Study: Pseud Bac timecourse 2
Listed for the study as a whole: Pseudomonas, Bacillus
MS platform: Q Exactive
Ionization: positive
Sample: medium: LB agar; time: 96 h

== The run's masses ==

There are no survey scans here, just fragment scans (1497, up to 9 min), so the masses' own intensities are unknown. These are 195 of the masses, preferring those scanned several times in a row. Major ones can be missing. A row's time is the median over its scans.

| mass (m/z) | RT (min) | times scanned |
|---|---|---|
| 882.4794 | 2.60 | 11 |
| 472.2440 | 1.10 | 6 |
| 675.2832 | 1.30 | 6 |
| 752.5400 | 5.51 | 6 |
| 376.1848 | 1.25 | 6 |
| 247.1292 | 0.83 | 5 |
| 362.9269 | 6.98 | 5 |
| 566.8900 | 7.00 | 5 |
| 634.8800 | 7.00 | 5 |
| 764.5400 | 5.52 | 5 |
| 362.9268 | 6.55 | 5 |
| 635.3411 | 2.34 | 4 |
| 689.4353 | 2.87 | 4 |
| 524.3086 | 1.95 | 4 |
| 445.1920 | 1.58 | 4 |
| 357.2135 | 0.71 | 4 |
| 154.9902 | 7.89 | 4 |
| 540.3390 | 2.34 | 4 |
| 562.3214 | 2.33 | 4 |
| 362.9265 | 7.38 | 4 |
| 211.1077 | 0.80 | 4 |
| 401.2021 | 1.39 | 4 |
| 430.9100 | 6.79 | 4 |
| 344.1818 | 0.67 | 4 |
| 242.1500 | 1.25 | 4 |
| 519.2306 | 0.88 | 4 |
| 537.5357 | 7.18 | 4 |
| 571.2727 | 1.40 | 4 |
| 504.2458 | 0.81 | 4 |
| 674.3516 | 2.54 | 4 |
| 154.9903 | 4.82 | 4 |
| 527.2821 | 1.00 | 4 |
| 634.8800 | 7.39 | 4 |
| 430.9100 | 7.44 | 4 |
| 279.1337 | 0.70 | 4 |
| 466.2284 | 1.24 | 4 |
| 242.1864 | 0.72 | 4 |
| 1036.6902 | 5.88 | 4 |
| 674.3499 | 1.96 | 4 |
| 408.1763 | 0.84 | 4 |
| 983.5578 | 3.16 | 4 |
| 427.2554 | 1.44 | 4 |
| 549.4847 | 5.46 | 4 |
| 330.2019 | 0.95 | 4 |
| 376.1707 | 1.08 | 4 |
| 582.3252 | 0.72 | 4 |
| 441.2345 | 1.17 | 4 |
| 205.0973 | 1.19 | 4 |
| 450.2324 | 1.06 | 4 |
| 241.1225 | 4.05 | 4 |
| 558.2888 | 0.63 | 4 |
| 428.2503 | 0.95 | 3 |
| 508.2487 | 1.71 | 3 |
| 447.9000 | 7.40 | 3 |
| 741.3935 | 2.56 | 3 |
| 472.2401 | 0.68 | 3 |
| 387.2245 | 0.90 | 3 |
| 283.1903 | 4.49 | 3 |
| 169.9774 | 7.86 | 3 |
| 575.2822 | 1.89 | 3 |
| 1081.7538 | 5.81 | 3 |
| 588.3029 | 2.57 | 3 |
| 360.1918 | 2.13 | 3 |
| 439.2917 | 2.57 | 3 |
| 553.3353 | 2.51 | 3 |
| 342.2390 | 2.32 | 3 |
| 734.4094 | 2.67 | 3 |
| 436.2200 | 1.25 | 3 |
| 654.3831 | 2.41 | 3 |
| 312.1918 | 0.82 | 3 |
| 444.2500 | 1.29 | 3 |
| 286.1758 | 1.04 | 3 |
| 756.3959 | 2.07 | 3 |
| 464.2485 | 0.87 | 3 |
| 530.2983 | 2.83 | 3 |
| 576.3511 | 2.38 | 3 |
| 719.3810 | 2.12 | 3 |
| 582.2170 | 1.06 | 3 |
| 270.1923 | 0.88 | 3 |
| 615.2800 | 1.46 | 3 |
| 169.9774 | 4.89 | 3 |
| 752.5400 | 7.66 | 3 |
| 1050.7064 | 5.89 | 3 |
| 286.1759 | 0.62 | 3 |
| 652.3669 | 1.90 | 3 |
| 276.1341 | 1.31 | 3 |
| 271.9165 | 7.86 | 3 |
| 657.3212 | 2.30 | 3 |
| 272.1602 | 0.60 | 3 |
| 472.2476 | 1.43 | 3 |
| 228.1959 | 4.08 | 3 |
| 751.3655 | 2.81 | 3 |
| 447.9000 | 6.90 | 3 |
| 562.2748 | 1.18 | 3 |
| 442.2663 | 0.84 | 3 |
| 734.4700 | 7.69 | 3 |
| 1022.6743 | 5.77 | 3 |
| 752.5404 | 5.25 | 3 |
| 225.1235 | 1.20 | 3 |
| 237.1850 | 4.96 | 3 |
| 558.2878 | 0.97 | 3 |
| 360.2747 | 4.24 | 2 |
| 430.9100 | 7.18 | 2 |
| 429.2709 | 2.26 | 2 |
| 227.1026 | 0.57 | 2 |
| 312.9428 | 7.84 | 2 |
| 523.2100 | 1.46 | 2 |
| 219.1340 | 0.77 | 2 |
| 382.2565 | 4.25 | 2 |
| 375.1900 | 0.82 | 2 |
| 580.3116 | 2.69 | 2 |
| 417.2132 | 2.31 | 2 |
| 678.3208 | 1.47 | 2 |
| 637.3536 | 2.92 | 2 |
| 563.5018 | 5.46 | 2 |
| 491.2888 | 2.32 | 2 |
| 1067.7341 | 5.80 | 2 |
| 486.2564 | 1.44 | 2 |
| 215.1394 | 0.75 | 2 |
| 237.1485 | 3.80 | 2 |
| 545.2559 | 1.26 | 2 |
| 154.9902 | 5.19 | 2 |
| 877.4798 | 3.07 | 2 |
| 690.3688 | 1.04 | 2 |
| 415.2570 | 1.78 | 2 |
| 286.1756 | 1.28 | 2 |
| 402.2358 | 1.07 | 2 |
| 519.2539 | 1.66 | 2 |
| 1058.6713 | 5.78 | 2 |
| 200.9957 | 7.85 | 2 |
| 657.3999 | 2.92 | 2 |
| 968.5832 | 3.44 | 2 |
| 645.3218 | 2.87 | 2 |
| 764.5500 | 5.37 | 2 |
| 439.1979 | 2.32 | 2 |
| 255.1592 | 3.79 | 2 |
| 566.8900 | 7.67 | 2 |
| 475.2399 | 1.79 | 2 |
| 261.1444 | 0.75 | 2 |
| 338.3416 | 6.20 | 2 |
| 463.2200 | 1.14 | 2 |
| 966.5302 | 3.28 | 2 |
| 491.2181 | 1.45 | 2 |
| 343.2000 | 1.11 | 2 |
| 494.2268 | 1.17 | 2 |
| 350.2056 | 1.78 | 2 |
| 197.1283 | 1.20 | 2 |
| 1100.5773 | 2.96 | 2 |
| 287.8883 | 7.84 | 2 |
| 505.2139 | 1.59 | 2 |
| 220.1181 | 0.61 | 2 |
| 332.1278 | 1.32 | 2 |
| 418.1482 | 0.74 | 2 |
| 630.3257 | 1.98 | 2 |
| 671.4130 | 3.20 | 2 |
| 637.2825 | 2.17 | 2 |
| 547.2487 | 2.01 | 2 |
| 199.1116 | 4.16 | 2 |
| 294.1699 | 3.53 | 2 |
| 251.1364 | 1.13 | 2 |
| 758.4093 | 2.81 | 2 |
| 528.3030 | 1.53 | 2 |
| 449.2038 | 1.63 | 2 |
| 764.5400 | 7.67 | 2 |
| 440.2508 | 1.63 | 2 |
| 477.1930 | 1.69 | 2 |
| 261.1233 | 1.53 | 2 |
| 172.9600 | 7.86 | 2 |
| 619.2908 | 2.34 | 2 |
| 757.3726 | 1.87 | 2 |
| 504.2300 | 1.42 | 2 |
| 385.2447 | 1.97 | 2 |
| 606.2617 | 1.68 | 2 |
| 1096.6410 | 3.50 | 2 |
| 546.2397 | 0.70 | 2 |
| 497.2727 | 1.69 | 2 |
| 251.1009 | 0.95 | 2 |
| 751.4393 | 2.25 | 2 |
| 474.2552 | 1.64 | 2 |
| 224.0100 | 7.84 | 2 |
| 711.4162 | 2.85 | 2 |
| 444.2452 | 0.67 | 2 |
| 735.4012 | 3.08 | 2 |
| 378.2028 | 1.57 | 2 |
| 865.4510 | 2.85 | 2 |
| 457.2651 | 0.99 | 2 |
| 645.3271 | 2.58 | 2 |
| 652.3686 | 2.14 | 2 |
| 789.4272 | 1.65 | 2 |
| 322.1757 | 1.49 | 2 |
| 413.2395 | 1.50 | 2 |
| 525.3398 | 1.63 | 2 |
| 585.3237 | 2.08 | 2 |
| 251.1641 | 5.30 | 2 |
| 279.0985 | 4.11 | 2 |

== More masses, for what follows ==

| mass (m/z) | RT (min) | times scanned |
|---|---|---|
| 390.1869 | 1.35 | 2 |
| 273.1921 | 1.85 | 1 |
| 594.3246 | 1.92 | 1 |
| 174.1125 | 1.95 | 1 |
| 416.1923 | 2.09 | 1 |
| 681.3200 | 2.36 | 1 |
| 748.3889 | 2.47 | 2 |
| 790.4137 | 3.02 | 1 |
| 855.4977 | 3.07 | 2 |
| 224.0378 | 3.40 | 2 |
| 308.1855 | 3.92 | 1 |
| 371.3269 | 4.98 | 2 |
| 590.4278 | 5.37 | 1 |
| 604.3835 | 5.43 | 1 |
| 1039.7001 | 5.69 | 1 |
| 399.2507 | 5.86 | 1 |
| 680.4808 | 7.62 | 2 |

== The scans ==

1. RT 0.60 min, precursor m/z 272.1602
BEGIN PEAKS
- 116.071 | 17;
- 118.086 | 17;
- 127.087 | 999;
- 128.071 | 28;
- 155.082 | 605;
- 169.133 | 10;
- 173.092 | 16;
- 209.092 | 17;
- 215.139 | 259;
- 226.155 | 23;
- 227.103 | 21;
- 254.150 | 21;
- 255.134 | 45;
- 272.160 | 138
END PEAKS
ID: Likely Gly-Pro-Val, CC(C)C(NC(=O)C1CCCN1C(=O)CN)C(=O)O or a close isomer (C12H21N3O4, [M+H]+).
Peaks: 272.160 = precursor; 255.134 = C12H19N2O4+ (loss of NH3); 215.139 = C10H19N2O3+ (loss of C2H3NO); 155.082 = C7H11N2O2+; 127.087 = C6H11N2O+

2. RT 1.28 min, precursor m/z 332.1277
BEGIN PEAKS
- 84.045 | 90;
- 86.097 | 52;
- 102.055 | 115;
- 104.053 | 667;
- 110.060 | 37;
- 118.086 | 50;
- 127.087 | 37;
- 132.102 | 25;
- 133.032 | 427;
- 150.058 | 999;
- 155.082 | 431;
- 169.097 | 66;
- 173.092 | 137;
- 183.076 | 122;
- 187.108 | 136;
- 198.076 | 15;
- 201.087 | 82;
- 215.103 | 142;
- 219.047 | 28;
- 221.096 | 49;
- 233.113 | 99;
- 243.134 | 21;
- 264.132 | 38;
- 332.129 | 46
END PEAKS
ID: [M+H-H2O]+ of C13H23N3O6S; a weak lead is Glu-Ala-Met, CSCCC(NC(=O)C(C)NC(=O)C(N)CCC(=O)O)C(=O)O or something close to it.
Candidates, with the chance of each: Glu-Ala-Met, CSCCC(NC(=O)C(C)NC(=O)C(N)CCC(=O)O)C(=O)O as [M+H-H2O]+ (0.29); CSCCC(NC(=O)C(C)NC(=O)C1CCC(=O)N1)C(=O)O as [M+H]+ (in silico) (0.10); something else (0.61)
Peaks: 332.129 = precursor; 233.113 = C9H17N2O5+ (loss of C4H5NS); 221.096 = C8H17N2O3S+; 215.103 = C9H15N2O4+; 201.087 = C8H13N2O4+; 187.108 = C8H15N2O3+; 183.076 = C8H11N2O3+; 173.092 = C7H13N2O3+; 169.097 = C8H13N2O2+; 155.082 = C7H11N2O2+; 150.058 = C5H12NO2S+; 133.032 = C5H9O2S+; 118.086 = C5H12NO2+; 104.053 = C4H10NS+; 102.055 = C4H8NO2+; 86.097 = C5H12N+; 84.045 = C4H6NO+

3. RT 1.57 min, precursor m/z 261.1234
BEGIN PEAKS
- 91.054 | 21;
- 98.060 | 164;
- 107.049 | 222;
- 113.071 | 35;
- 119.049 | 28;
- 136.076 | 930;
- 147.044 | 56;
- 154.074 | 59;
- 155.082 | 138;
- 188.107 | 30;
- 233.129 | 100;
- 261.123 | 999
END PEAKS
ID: [M+H]+ of cyclo(tyrosyl-prolyl) (C14H16N2O3); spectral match. c1(CC2N=C(O)C3CCCN3C2=O)ccc(O)cc1.
Peaks: 261.123 = precursor; 233.129 = C13H17N2O2+ (loss of CO); 188.107 = C12H14NO+ (loss of C2H3NO2); 155.082 = C7H11N2O2+ (*C1N=C(O)C2CCCN2C1=O); 147.044 = C9H7O2+; 136.076 = C8H10NO+ tyrosine immonium; 119.049 = C8H7O+; 113.071 = C5H9N2O+; 107.049 = C7H7O+ hydroxybenzyl; 98.060 = C5H8NO+

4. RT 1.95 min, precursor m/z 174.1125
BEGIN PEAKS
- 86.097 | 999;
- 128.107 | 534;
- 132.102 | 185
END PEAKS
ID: [M+H]+ of C8H15NO3; a weak lead is N-acetyl-l-leucine, CC(=O)NC(CC(C)C)C(=O)O or something close to it.
Peaks: 132.102 = C6H14NO2+ (loss of C2H2O); 128.107 = C7H14NO+ (loss of CH2O2); 86.097 = C5H12N+ (loss of C3H4O3)

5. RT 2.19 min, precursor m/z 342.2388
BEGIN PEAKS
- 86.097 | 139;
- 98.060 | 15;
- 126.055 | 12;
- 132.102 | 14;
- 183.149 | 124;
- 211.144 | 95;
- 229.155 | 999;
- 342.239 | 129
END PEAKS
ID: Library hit: diprotin A; C17H31N3O4; [M+H]+; CCC(C)C(N)C(=O)N1CCCC1C(=O)NC(C(=O)O)C(C)CC. Stereochemistry is not determined.
Peaks: 342.239 = precursor; 229.155 = C11H21N2O3+; 211.144 = C11H19N2O2+; 183.149 = C10H19N2O+; 132.102 = C6H14NO2+; 126.055 = C6H8NO2+; 98.060 = C5H8NO+; 86.097 = C5H12N+

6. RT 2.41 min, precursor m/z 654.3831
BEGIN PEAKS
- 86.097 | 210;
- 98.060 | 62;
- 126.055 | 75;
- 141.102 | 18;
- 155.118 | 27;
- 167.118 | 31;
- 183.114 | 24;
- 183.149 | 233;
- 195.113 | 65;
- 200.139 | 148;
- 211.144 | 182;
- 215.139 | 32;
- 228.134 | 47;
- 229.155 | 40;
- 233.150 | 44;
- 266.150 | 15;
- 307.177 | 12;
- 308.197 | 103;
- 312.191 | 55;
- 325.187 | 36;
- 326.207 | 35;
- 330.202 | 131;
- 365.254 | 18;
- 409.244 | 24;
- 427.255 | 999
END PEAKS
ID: [M+H]+ of C30H51N7O9; a weak lead is CCC(C)C(NC(=O)C(N)CC(N)=O)C(=O)N1CCCC1C(=O)N1CCCC1C(=O)NC(CC(C)C)C(=O)NC(C(=O)O)C(C)O or something close to it.
Peaks: 427.255 = C20H35N4O6+; 330.202 = C15H28N3O5+; 312.191 = C15H26N3O4+; 308.197 = C16H26N3O3+; 233.150 = C10H21N2O4+; 228.134 = C10H18N3O3+; 211.144 = C11H19N2O2+; 200.139 = C9H18N3O2+; 195.113 = C10H15N2O2+; 183.149 = C10H19N2O+; 126.055 = C6H8NO2+; 98.060 = C5H8NO+; 86.097 = C5H12N+

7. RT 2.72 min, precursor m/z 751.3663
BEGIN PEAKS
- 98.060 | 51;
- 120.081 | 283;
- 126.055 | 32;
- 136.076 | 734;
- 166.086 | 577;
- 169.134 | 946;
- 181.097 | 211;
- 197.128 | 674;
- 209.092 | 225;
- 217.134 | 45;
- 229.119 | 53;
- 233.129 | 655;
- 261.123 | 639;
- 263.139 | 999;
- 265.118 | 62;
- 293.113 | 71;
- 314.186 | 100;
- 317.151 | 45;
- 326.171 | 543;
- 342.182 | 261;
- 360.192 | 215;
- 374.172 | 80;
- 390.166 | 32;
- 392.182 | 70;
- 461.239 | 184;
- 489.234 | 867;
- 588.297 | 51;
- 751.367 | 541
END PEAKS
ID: Likely CC(C)C(NC(=O)C1CCCN1C(=O)C(N)Cc1ccc(O)cc1)C(=O)NC(CCC(=O)O)C(=O)N1CCCC1C(=O)NC(Cc1ccccc1)C(=O)O or a close isomer (C38H50N6O10, [M+H]+).
Peaks: 751.367 = precursor; 489.234 = C24H33N4O7+; 392.182 = C19H26N3O6+; 374.172 = C19H24N3O5+; 360.192 = C19H26N3O4+; 342.182 = C19H24N3O3+; 326.171 = C15H24N3O5+; 314.186 = C18H24N3O2+; 293.113 = C14H17N2O5+; 265.118 = C13H17N2O4+; 263.139 = C14H19N2O3+; 261.123 = C14H17N2O3+; 233.129 = C13H17N2O2+; 217.134 = C13H17N2O+; 209.092 = C10H13N2O3+; 197.128 = C10H17N2O2+; 181.097 = C9H13N2O2+; 169.134 = C9H17N2O+; 166.086 = C9H12NO2+; 136.076 = C8H10NO+; 120.081 = C8H10N+; 98.060 = C5H8NO+

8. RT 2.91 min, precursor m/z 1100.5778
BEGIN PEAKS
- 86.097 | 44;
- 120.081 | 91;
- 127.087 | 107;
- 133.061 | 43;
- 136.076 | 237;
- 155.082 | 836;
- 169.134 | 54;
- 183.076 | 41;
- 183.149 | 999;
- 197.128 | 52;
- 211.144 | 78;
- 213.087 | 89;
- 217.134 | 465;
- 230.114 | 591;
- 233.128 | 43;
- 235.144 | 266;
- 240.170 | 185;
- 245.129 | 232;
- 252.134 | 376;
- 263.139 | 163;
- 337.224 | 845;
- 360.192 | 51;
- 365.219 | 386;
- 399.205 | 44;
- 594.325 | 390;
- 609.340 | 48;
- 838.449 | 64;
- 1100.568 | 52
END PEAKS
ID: [M+H]+ of C55H77N11O13; a weak lead is CCC(C)C(NC(=O)C1CCCN1C(=O)CNC(=O)C1CCCN1C(=O)C(Cc1ccccc1)NC(=O)C1CCCN1C(=O)C(Cc1ccc(O)cc1)NC(=O)C(N)C(C)C)C(=O)N1CCCC1C(=O)NC(CC(N)=O)C(=O)O or something close to it. Class: Carboxylic acids and derivatives.
Candidates for C55H77N11O13 [M+H]+, with the chance of each: CCC(C)C(NC(=O)C1CCCN1C(=O)CNC(=O)C1CCCN1C(=O)C(Cc1ccccc1)NC(=O)C1CCCN1C(=O)C(Cc1ccc(O)cc1)NC(=O)C(N)C(C)C)C(=O)N1CCCC1C(=O)NC(CC(N)=O)C(=O)O (0.20); something else (0.80)
Peaks: 1100.568 = precursor; 263.139 = C14H19N2O3+; 252.134 = C12H18N3O3+; 245.129 = C14H17N2O2+; 240.170 = C12H22N3O2+; 235.144 = C13H19N2O2+; 233.128 = C13H17N2O2+; 230.114 = C9H16N3O4+; 217.134 = C13H17N2O+; 213.087 = C9H13N2O4+; 211.144 = C11H19N2O2+; 197.128 = C10H17N2O2+; 183.149 = C10H19N2O+; 183.076 = C8H11N2O3+; 169.134 = C9H17N2O+; 155.082 = C7H11N2O2+; 136.076 = C8H10NO+; 133.061 = C4H9N2O3+; 127.087 = C6H11N2O+; 120.081 = C8H10N+; 86.097 = C5H12N+

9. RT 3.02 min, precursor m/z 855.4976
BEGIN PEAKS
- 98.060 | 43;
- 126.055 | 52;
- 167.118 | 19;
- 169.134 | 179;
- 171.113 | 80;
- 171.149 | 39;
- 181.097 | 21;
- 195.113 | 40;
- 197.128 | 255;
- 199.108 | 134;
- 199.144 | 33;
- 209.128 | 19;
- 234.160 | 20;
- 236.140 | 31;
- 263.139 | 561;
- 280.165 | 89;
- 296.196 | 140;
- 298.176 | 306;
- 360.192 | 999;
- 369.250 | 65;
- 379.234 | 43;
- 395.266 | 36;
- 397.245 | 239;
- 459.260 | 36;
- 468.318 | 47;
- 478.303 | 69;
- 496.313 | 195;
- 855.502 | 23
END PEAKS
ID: [M+H]+ of C43H66N8O10; a weak lead is CC(C)C(NC(=O)C(NC(=O)C1CCCN1C(=O)C(N)C(C)O)C(C)C)C(=O)NC(C(=O)N1CCCC1C(=O)N1CCCC1C(=O)NC(Cc1ccccc1)C(=O)O)C(C)C or something close to it.
Peaks: 855.502 = precursor; 298.176 = C14H24N3O4+; 296.196 = C15H26N3O3+; 280.165 = C14H22N3O3+; 263.139 = C14H19N2O3+; 199.108 = C9H15N2O3+; 197.128 = C10H17N2O2+; 195.113 = C10H15N2O2+; 171.113 = C8H15N2O2+; 169.134 = C9H17N2O+; 126.055 = C6H8NO2+; 98.060 = C5H8NO+

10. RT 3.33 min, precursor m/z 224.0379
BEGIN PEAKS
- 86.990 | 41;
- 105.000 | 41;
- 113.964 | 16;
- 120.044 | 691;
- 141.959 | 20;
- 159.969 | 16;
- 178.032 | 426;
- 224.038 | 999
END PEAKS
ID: Best structure, with high confidence: Dihydroaeruginoic acid, O=C(O)C1CSC(c2ccccc2O)=N1 (C10H9NO3S, [M+H]+). Class: Carboxylic acids and derivatives.
Candidates for C10H9NO3S [M+H]+, with the chance of each: Dihydroaeruginoic acid, O=C(O)C1CSC(c2ccccc2O)=N1 (0.93); something else (0.07)
Peaks: 224.038 = precursor; 178.032 = C9H8NOS+ (loss of CH2O2); 120.044 = C7H6NO+; 105.000 = C3H5O2S+; 86.990 = C3H3OS+

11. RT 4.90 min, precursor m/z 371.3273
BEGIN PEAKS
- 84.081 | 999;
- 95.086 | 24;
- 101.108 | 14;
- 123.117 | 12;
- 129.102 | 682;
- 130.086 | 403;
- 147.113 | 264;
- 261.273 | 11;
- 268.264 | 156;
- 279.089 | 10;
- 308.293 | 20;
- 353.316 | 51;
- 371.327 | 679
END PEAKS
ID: C21H42N2O3, [M+H]+, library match (level 2). SMILES CCCCCCCCCCCCCCC(=O)NC(CCCCN)C(=O)O Chain isomers are possible.
Peaks: 371.327 = precursor; 353.316 = C21H41N2O2+ (loss of H2O); 268.264 = C17H34NO+; 147.113 = C6H15N2O2+; 130.086 = C6H12NO2+; 129.102 = C6H13N2O+; 123.117 = C9H15+; 101.108 = C5H13N2+; 95.086 = C7H11+; 84.081 = C5H10N+

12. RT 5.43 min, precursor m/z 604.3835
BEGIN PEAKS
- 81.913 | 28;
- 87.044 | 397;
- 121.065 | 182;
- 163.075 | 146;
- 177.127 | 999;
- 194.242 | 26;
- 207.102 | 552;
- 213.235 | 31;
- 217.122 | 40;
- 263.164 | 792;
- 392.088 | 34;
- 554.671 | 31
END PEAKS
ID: Likely Cc1cc(CCC(=O)OCCOCCOCCOC(=O)CCc2cc(C)c(O)c(C(C)(C)C)c2)cc(C(C)(C)C)c1O (C34H50O8, [M+NH4]+). Class: Benzene and substituted derivatives.
Candidates for C34H50O8 [M+NH4]+, with the chance of each: Cc1cc(CCC(=O)OCCOCCOCCOC(=O)CCc2cc(C)c(O)c(C(C)(C)C)c2)cc(C(C)(C)C)c1O (0.84); something else (0.16)
Peaks: 263.164 = C16H23O3+ (*CCOC(=O)CCc1cc(C)c(O)c(C(C)(C)C)c1); 207.102 = C12H15O3+; 177.127 = C12H17O+ (*Cc1cc(C)c(O)c(C(C)(C)C)c1); 163.075 = C10H11O2+; 121.065 = C8H9O+; 87.044 = C4H7O2+

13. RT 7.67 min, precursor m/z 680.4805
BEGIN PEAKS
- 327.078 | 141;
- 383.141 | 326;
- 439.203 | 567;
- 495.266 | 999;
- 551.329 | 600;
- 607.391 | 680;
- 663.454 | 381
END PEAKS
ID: Likely Tris(2,4-di-tert-butylphenyl)phosphate, CC(C)(C)c1ccc(OP(=O)(Oc2ccc(C(C)(C)C)cc2C(C)(C)C)Oc2ccc(C(C)(C)C)cc2C(C)(C)C)c(C(C)(C)C)c1 (C42H63O4P, [M+NH4]+). Class: Organic phosphoric acids and derivatives.
Candidates for C42H63O4P [M+NH4]+, with the chance of each: Tris(2,4-di-tert-butylphenyl)phosphate, CC(C)(C)c1ccc(OP(=O)(Oc2ccc(C(C)(C)C)cc2C(C)(C)C)Oc2ccc(C(C)(C)C)cc2C(C)(C)C)c(C(C)(C)C)c1 (0.84); something else (0.16)
Peaks: 663.454 = C42H64O4P+ (loss of NH3); 607.391 = C38H56O4P+ (loss of C4H11N); 551.329 = C34H48O4P+; 495.266 = C30H40O4P+; 439.203 = C26H32O4P+; 383.141 = C22H24O4P+; 327.078 = C18H16O4P+

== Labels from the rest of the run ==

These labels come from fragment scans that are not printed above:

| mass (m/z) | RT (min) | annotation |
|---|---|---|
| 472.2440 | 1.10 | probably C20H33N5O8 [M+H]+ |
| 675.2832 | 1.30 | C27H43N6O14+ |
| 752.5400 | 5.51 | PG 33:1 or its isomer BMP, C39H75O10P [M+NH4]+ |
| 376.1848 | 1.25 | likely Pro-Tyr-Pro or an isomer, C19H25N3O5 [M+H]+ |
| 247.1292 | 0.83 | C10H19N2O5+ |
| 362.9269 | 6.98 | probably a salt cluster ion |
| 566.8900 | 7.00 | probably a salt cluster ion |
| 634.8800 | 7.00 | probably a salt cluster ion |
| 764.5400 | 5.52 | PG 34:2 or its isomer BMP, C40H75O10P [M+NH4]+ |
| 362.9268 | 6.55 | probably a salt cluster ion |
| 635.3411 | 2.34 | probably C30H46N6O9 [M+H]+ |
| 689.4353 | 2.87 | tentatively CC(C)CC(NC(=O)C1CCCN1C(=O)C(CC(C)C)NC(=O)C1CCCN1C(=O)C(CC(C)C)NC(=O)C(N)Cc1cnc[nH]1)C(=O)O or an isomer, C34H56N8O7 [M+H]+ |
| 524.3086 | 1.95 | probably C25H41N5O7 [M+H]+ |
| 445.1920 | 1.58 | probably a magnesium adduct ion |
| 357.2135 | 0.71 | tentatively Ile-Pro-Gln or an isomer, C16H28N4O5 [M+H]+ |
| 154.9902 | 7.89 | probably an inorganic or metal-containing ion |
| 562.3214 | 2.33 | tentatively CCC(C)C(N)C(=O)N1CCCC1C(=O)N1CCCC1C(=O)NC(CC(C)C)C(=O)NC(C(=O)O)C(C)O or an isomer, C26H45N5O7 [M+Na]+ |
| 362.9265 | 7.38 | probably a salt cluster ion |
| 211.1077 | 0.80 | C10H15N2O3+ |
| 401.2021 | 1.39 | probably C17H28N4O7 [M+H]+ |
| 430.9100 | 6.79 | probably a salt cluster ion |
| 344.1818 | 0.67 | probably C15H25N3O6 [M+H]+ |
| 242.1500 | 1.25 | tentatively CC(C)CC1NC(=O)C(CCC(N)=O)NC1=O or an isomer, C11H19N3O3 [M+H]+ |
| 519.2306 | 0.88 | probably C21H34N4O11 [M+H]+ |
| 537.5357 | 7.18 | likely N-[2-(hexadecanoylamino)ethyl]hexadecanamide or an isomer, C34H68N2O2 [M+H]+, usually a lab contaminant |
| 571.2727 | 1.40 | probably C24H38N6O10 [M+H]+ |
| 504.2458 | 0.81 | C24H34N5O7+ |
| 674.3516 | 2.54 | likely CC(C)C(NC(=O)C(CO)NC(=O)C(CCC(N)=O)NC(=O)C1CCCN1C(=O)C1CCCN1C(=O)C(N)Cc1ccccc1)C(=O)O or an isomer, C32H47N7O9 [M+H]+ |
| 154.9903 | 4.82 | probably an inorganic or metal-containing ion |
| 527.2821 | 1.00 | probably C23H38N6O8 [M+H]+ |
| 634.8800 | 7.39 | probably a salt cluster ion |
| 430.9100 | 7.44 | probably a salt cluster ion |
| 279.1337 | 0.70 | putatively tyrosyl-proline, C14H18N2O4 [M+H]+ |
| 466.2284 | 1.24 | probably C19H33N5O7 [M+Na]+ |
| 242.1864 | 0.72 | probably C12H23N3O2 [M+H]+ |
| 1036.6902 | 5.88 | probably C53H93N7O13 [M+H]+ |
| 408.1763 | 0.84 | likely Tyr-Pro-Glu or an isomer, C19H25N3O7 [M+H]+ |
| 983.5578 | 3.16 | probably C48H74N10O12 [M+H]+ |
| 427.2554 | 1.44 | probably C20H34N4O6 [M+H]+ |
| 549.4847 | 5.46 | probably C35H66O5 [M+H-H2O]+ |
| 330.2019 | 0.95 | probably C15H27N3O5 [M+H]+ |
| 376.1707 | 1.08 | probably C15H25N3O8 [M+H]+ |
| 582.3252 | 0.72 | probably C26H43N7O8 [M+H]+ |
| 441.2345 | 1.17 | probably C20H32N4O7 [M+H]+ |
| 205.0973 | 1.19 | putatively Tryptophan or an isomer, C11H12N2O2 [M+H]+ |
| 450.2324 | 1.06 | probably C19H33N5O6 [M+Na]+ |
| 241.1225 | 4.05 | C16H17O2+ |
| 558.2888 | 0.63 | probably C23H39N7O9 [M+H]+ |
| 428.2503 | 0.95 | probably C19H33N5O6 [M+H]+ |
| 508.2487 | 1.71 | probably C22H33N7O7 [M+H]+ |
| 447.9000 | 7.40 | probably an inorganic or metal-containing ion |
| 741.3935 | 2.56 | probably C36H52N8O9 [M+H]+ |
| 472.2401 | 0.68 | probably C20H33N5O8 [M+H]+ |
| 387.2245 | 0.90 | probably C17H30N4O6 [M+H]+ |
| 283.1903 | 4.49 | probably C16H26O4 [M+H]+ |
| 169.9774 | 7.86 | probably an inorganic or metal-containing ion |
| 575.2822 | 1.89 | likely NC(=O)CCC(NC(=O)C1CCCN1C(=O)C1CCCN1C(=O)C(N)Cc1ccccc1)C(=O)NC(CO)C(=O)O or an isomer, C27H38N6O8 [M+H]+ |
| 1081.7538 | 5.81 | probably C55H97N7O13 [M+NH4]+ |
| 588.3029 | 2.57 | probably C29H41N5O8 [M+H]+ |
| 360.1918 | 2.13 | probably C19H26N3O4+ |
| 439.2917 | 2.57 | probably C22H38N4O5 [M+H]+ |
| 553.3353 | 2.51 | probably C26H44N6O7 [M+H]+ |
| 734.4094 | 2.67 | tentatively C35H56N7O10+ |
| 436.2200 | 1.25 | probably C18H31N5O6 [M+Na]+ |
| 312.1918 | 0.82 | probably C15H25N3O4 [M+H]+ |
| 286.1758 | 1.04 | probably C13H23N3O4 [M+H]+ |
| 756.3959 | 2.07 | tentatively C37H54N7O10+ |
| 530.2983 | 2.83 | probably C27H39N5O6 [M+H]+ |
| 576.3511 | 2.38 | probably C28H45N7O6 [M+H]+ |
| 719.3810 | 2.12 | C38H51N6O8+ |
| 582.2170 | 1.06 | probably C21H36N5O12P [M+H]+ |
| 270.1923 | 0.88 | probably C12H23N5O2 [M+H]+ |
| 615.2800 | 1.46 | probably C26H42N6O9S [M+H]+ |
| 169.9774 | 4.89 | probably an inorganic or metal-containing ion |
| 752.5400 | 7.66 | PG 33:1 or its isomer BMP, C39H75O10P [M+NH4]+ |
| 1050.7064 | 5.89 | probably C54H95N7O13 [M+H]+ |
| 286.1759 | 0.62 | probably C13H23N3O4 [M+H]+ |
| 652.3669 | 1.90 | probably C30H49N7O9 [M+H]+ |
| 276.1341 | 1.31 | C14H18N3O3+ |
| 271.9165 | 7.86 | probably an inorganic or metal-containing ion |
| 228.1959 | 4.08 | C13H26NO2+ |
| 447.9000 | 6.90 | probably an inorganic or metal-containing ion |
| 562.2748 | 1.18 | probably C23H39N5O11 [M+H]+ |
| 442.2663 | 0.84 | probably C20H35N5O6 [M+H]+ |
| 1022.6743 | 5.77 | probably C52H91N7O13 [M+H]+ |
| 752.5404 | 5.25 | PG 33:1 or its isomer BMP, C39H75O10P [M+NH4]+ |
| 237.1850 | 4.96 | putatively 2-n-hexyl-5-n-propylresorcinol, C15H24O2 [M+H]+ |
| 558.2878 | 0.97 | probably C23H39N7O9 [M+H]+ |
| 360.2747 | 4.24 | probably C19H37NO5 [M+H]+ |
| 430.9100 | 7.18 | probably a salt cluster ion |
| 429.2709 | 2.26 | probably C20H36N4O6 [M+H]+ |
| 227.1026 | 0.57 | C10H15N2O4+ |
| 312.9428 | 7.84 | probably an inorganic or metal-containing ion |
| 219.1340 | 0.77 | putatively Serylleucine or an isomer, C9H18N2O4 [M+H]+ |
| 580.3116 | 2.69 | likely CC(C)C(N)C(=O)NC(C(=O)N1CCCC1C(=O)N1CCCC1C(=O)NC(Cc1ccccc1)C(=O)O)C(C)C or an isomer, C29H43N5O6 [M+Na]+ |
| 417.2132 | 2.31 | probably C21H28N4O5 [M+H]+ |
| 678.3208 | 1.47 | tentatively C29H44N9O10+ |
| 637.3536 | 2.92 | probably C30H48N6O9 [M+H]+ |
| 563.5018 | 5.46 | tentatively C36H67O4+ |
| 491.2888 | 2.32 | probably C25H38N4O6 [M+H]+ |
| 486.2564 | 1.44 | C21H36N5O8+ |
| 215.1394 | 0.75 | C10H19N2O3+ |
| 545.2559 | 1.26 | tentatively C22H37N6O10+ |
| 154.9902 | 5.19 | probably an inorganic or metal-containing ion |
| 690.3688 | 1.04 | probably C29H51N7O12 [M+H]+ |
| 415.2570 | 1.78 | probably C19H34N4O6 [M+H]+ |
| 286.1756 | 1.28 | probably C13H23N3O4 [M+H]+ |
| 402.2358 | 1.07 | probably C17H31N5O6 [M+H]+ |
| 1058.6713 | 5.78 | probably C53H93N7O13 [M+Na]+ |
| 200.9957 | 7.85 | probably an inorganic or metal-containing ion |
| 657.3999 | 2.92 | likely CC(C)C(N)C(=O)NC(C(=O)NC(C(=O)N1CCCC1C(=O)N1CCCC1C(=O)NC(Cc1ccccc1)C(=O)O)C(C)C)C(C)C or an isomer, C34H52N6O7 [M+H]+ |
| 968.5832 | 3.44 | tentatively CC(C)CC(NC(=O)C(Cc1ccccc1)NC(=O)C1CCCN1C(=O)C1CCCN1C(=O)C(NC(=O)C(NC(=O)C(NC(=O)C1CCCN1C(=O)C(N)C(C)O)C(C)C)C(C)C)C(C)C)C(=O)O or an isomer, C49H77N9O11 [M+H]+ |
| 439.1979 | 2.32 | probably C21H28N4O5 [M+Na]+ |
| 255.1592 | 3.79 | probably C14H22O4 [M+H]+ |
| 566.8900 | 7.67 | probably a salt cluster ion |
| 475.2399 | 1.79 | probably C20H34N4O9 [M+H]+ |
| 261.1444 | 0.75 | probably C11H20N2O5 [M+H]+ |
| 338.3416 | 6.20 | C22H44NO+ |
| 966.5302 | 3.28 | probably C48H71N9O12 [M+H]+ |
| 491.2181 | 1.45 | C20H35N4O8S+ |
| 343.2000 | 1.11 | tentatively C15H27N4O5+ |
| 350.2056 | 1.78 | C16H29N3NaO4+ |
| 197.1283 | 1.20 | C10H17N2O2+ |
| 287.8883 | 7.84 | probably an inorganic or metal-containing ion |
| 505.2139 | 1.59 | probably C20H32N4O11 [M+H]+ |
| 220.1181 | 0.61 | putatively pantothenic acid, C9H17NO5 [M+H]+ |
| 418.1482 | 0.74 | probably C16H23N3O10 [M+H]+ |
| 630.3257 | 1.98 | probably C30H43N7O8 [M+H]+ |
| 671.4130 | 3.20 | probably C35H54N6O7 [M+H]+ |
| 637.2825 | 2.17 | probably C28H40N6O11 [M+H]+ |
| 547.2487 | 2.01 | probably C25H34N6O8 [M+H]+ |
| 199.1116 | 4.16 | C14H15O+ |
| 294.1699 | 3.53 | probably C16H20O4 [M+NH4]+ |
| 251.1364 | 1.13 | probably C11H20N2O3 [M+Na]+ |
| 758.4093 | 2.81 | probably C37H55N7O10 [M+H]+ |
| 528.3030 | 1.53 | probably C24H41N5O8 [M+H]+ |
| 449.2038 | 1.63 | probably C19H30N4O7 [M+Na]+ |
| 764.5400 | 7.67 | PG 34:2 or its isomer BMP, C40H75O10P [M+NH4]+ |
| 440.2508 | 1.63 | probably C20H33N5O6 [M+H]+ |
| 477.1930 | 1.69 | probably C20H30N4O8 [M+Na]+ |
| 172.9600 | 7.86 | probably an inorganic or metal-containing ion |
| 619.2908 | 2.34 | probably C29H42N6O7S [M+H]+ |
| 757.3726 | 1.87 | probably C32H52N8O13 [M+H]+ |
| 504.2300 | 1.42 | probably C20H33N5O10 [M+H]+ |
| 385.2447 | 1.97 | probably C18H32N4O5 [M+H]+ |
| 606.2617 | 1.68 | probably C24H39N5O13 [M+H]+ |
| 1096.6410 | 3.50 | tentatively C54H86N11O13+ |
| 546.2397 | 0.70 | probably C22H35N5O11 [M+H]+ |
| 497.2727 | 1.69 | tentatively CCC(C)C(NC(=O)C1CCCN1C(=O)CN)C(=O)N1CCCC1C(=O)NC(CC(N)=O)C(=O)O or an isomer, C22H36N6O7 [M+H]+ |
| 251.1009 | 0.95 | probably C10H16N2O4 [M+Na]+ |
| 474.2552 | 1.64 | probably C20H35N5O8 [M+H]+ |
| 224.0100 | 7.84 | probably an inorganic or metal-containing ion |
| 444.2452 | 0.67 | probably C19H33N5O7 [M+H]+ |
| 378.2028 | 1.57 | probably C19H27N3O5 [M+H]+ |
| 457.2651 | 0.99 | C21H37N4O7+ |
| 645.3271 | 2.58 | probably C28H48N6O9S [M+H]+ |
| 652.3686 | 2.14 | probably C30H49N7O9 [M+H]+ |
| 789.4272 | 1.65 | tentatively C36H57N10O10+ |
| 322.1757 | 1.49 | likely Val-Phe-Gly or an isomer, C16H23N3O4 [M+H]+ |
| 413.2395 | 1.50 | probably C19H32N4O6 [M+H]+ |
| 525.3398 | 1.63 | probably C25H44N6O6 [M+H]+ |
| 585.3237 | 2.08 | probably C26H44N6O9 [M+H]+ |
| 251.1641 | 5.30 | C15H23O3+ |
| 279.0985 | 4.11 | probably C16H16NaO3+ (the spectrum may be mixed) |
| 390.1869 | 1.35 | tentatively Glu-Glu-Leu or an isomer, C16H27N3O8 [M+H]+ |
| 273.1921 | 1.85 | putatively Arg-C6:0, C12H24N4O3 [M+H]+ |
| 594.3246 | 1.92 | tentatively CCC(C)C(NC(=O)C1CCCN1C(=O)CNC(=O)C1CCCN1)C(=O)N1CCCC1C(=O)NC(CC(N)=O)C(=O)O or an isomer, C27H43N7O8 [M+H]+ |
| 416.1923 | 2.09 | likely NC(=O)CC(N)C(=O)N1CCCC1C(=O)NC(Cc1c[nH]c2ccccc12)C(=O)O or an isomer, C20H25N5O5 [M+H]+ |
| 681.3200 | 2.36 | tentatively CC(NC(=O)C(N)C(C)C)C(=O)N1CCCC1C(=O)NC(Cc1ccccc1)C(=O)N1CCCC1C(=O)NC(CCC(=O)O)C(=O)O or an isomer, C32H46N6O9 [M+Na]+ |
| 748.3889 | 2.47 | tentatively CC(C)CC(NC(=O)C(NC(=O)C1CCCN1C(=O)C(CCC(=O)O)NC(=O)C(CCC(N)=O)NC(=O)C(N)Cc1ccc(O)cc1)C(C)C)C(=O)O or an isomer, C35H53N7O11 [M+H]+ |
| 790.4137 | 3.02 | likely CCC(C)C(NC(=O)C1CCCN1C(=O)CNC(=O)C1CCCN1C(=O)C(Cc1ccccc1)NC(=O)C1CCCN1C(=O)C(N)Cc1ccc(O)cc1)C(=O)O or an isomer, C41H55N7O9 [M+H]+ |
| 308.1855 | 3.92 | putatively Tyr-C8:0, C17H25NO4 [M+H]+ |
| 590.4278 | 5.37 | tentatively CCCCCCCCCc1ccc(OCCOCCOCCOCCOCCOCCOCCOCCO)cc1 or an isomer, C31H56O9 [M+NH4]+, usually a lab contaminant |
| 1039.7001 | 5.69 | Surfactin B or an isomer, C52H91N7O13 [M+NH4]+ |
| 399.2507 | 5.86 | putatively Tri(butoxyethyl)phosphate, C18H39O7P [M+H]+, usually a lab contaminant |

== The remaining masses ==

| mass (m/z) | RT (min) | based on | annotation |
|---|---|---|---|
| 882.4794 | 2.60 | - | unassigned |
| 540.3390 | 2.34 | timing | probably [M+H]+ of the molecule that gives 562.3214 (C26H45N5O7) |
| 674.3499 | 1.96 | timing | probably [M+Na]+ of the molecule that gives 652.3669 (C30H49N7O9) |
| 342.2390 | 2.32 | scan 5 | putatively diprotin A or an isomer, C17H31N3O4 [M+H]+ |
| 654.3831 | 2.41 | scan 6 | tentatively CCC(C)C(NC(=O)C(N)CC(N)=O)C(=O)N1CCCC1C(=O)N1CCCC1C(=O)NC(CC(C)C)C(=O)NC(C(=O)O)C(C)O or an isomer, C30H51N7O9 [M+H]+ |
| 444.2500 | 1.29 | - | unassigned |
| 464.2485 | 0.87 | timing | probably [M+Na]+ of the molecule that gives 442.2663 (C20H35N5O6) |
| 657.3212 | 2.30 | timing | probably [M+Na]+ of the molecule that gives 635.3411 (C30H46N6O9) |
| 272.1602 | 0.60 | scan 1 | likely Gly-Pro-Val or an isomer, C12H21N3O4 [M+H]+ |
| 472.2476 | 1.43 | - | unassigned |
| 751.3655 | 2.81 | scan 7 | likely CC(C)C(NC(=O)C1CCCN1C(=O)C(N)Cc1ccc(O)cc1)C(=O)NC(CCC(=O)O)C(=O)N1CCCC1C(=O)NC(Cc1ccccc1)C(=O)O or an isomer, C38H50N6O10 [M+H]+ |
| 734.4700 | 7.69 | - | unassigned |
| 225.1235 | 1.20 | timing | probably [M+H-NH3]+ of the molecule that gives 242.1500 (tentatively CC(C)CC1NC(=O)C(CCC(N)=O)NC1=O or an isomer) |
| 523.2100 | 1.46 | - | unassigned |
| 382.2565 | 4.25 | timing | probably [M+Na]+ of the molecule that gives 360.2747 (C19H37NO5) |
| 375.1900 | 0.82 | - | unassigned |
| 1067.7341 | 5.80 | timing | probably [M+NH4]+ of the molecule that gives 1050.7064 (C54H95N7O13) |
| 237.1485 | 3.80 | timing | probably [M+H-H2O]+ of the molecule that gives 255.1592 (C14H22O4) |
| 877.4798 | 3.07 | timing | probably [M+Na]+ of the molecule that gives 855.4977 (C43H66N8O10) |
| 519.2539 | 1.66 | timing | probably [M+Na]+ of the molecule that gives 497.2727 (C22H36N6O7) |
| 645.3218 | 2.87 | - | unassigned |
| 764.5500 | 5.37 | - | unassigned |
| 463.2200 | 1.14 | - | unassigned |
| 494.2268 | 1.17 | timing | probably [M+Na]+ of the molecule that gives 472.2440 (C20H33N5O8) |
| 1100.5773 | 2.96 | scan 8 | tentatively CCC(C)C(NC(=O)C1CCCN1C(=O)CNC(=O)C1CCCN1C(=O)C(Cc1ccccc1)NC(=O)C1CCCN1C(=O)C(Cc1ccc(O)cc1)NC(=O)C(N)C(C)C)C(=O)N1CCCC1C(=O)NC(CC(N)=O)C(=O)O or an isomer, C55H77N11O13 [M+H]+ |
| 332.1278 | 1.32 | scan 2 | tentatively Glu-Ala-Met or an isomer, C13H23N3O6S [M+H-H2O]+ |
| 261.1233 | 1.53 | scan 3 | putatively cyclo(tyrosyl-prolyl), C14H16N2O3 [M+H]+ |
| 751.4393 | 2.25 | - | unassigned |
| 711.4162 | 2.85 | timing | probably [M+Na]+ of the molecule that gives 689.4353 (C34H56N8O7) |
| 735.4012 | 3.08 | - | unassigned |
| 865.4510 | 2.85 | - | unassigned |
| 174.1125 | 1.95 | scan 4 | tentatively N-acetyl-l-leucine or an isomer, C8H15NO3 [M+H]+ |
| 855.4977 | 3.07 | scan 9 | tentatively CC(C)C(NC(=O)C(NC(=O)C1CCCN1C(=O)C(N)C(C)O)C(C)C)C(=O)NC(C(=O)N1CCCC1C(=O)N1CCCC1C(=O)NC(Cc1ccccc1)C(=O)O)C(C)C or an isomer, C43H66N8O10 [M+H]+ |
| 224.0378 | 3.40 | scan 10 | Dihydroaeruginoic acid, C10H9NO3S [M+H]+ |
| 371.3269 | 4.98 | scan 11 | putatively CCCCCCCCCCCCCCC(=O)NC(CCCCN)C(=O)O or an isomer, C21H42N2O3 [M+H]+ |
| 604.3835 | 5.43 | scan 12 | likely Cc1cc(CCC(=O)OCCOCCOCCOC(=O)CCc2cc(C)c(O)c(C(C)(C)C)c2)cc(C(C)(C)C)c1O, C34H50O8 [M+NH4]+, usually a lab contaminant |
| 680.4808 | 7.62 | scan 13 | likely Tris(2,4-di-tert-butylphenyl)phosphate, C42H63O4P [M+NH4]+, usually a lab contaminant |

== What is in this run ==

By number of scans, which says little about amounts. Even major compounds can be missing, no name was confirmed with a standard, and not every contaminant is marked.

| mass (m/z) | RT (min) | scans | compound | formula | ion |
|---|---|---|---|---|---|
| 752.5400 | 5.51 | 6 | PG 33:1 or its isomer BMP | C39H75O10P | [M+NH4]+ |
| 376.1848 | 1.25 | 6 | likely Pro-Tyr-Pro or an isomer | C19H25N3O5 | [M+H]+ |
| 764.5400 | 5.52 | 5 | PG 34:2 or its isomer BMP | C40H75O10P | [M+NH4]+ |
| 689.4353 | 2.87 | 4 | tentatively CC(C)CC(NC(=O)C1CCCN1C(=O)C(CC(C)C)NC(=O)C1CCCN1C(=O)C(CC(C)C)NC(=O)C(N)Cc1cnc[nH]1)C(=O)O or an isomer | C34H56N8O7 | [M+H]+ |
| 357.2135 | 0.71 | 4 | tentatively Ile-Pro-Gln or an isomer | C16H28N4O5 | [M+H]+ |
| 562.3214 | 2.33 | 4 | tentatively CCC(C)C(N)C(=O)N1CCCC1C(=O)N1CCCC1C(=O)NC(CC(C)C)C(=O)NC(C(=O)O)C(C)O or an isomer | C26H45N5O7 | [M+Na]+ |
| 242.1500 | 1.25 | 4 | tentatively CC(C)CC1NC(=O)C(CCC(N)=O)NC1=O or an isomer | C11H19N3O3 | [M+H]+ |
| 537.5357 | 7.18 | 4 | likely N-[2-(hexadecanoylamino)ethyl]hexadecanamide or an isomer, usually a lab contaminant | C34H68N2O2 | [M+H]+ |
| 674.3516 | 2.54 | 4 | likely CC(C)C(NC(=O)C(CO)NC(=O)C(CCC(N)=O)NC(=O)C1CCCN1C(=O)C1CCCN1C(=O)C(N)Cc1ccccc1)C(=O)O or an isomer | C32H47N7O9 | [M+H]+ |
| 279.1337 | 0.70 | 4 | putatively tyrosyl-proline | C14H18N2O4 | [M+H]+ |
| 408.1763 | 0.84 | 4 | likely Tyr-Pro-Glu or an isomer | C19H25N3O7 | [M+H]+ |
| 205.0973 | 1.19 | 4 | putatively Tryptophan or an isomer | C11H12N2O2 | [M+H]+ |
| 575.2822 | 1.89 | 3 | likely NC(=O)CCC(NC(=O)C1CCCN1C(=O)C1CCCN1C(=O)C(N)Cc1ccccc1)C(=O)NC(CO)C(=O)O or an isomer | C27H38N6O8 | [M+H]+ |
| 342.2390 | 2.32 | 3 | putatively diprotin A or an isomer | C17H31N3O4 | [M+H]+ |
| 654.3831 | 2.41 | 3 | tentatively CCC(C)C(NC(=O)C(N)CC(N)=O)C(=O)N1CCCC1C(=O)N1CCCC1C(=O)NC(CC(C)C)C(=O)NC(C(=O)O)C(C)O or an isomer | C30H51N7O9 | [M+H]+ |
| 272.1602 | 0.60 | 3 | likely Gly-Pro-Val or an isomer | C12H21N3O4 | [M+H]+ |
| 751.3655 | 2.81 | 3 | likely CC(C)C(NC(=O)C1CCCN1C(=O)C(N)Cc1ccc(O)cc1)C(=O)NC(CCC(=O)O)C(=O)N1CCCC1C(=O)NC(Cc1ccccc1)C(=O)O or an isomer | C38H50N6O10 | [M+H]+ |
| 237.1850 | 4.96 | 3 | putatively 2-n-hexyl-5-n-propylresorcinol | C15H24O2 | [M+H]+ |
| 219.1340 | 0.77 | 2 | putatively Serylleucine or an isomer | C9H18N2O4 | [M+H]+ |
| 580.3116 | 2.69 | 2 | likely CC(C)C(N)C(=O)NC(C(=O)N1CCCC1C(=O)N1CCCC1C(=O)NC(Cc1ccccc1)C(=O)O)C(C)C or an isomer | C29H43N5O6 | [M+Na]+ |
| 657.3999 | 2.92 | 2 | likely CC(C)C(N)C(=O)NC(C(=O)NC(C(=O)N1CCCC1C(=O)N1CCCC1C(=O)NC(Cc1ccccc1)C(=O)O)C(C)C)C(C)C or an isomer | C34H52N6O7 | [M+H]+ |
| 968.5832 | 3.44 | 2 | tentatively CC(C)CC(NC(=O)C(Cc1ccccc1)NC(=O)C1CCCN1C(=O)C1CCCN1C(=O)C(NC(=O)C(NC(=O)C(NC(=O)C1CCCN1C(=O)C(N)C(C)O)C(C)C)C(C)C)C(C)C)C(=O)O or an isomer | C49H77N9O11 | [M+H]+ |
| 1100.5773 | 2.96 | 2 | tentatively CCC(C)C(NC(=O)C1CCCN1C(=O)CNC(=O)C1CCCN1C(=O)C(Cc1ccccc1)NC(=O)C1CCCN1C(=O)C(Cc1ccc(O)cc1)NC(=O)C(N)C(C)C)C(=O)N1CCCC1C(=O)NC(CC(N)=O)C(=O)O or an isomer | C55H77N11O13 | [M+H]+ |
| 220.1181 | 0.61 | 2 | putatively pantothenic acid | C9H17NO5 | [M+H]+ |
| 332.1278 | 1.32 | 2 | tentatively Glu-Ala-Met or an isomer | C13H23N3O6S | [M+H-H2O]+ |
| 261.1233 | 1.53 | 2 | putatively cyclo(tyrosyl-prolyl) | C14H16N2O3 | [M+H]+ |
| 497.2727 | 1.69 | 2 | tentatively CCC(C)C(NC(=O)C1CCCN1C(=O)CN)C(=O)N1CCCC1C(=O)NC(CC(N)=O)C(=O)O or an isomer | C22H36N6O7 | [M+H]+ |
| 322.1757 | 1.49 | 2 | likely Val-Phe-Gly or an isomer | C16H23N3O4 | [M+H]+ |
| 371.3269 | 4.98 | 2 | putatively CCCCCCCCCCCCCCC(=O)NC(CCCCN)C(=O)O or an isomer | C21H42N2O3 | [M+H]+ |
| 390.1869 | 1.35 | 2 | tentatively Glu-Glu-Leu or an isomer | C16H27N3O8 | [M+H]+ |
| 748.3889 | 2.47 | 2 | tentatively CC(C)CC(NC(=O)C(NC(=O)C1CCCN1C(=O)C(CCC(=O)O)NC(=O)C(CCC(N)=O)NC(=O)C(N)Cc1ccc(O)cc1)C(C)C)C(=O)O or an isomer | C35H53N7O11 | [M+H]+ |
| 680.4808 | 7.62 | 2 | likely Tris(2,4-di-tert-butylphenyl)phosphate, usually a lab contaminant | C42H63O4P | [M+NH4]+ |
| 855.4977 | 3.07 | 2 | tentatively CC(C)C(NC(=O)C(NC(=O)C1CCCN1C(=O)C(N)C(C)O)C(C)C)C(=O)NC(C(=O)N1CCCC1C(=O)N1CCCC1C(=O)NC(Cc1ccccc1)C(=O)O)C(C)C or an isomer | C43H66N8O10 | [M+H]+ |
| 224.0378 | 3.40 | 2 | Dihydroaeruginoic acid | C10H9NO3S | [M+H]+ |
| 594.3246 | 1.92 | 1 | tentatively CCC(C)C(NC(=O)C1CCCN1C(=O)CNC(=O)C1CCCN1)C(=O)N1CCCC1C(=O)NC(CC(N)=O)C(=O)O or an isomer | C27H43N7O8 | [M+H]+ |
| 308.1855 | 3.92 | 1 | putatively Tyr-C8:0 | C17H25NO4 | [M+H]+ |
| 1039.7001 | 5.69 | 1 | Surfactin B or an isomer | C52H91N7O13 | [M+NH4]+ |
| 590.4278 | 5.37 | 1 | tentatively CCCCCCCCCc1ccc(OCCOCCOCCOCCOCCOCCOCCOCCO)cc1 or an isomer, usually a lab contaminant | C31H56O9 | [M+NH4]+ |
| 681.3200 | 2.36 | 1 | tentatively CC(NC(=O)C(N)C(C)C)C(=O)N1CCCC1C(=O)NC(Cc1ccccc1)C(=O)N1CCCC1C(=O)NC(CCC(=O)O)C(=O)O or an isomer | C32H46N6O9 | [M+Na]+ |
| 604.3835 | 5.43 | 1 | likely Cc1cc(CCC(=O)OCCOCCOCCOC(=O)CCc2cc(C)c(O)c(C(C)(C)C)c2)cc(C(C)(C)C)c1O, usually a lab contaminant | C34H50O8 | [M+NH4]+ |
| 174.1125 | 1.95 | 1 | tentatively N-acetyl-l-leucine or an isomer | C8H15NO3 | [M+H]+ |
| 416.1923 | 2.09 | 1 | likely NC(=O)CC(N)C(=O)N1CCCC1C(=O)NC(Cc1c[nH]c2ccccc12)C(=O)O or an isomer | C20H25N5O5 | [M+H]+ |
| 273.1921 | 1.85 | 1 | putatively Arg-C6:0 | C12H24N4O3 | [M+H]+ |
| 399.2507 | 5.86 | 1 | putatively Tri(butoxyethyl)phosphate, usually a lab contaminant | C18H39O7P | [M+H]+ |
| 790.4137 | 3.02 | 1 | likely CCC(C)C(NC(=O)C1CCCN1C(=O)CNC(=O)C1CCCN1C(=O)C(Cc1ccccc1)NC(=O)C1CCCN1C(=O)C(N)Cc1ccc(O)cc1)C(=O)O or an isomer | C41H55N7O9 | [M+H]+ |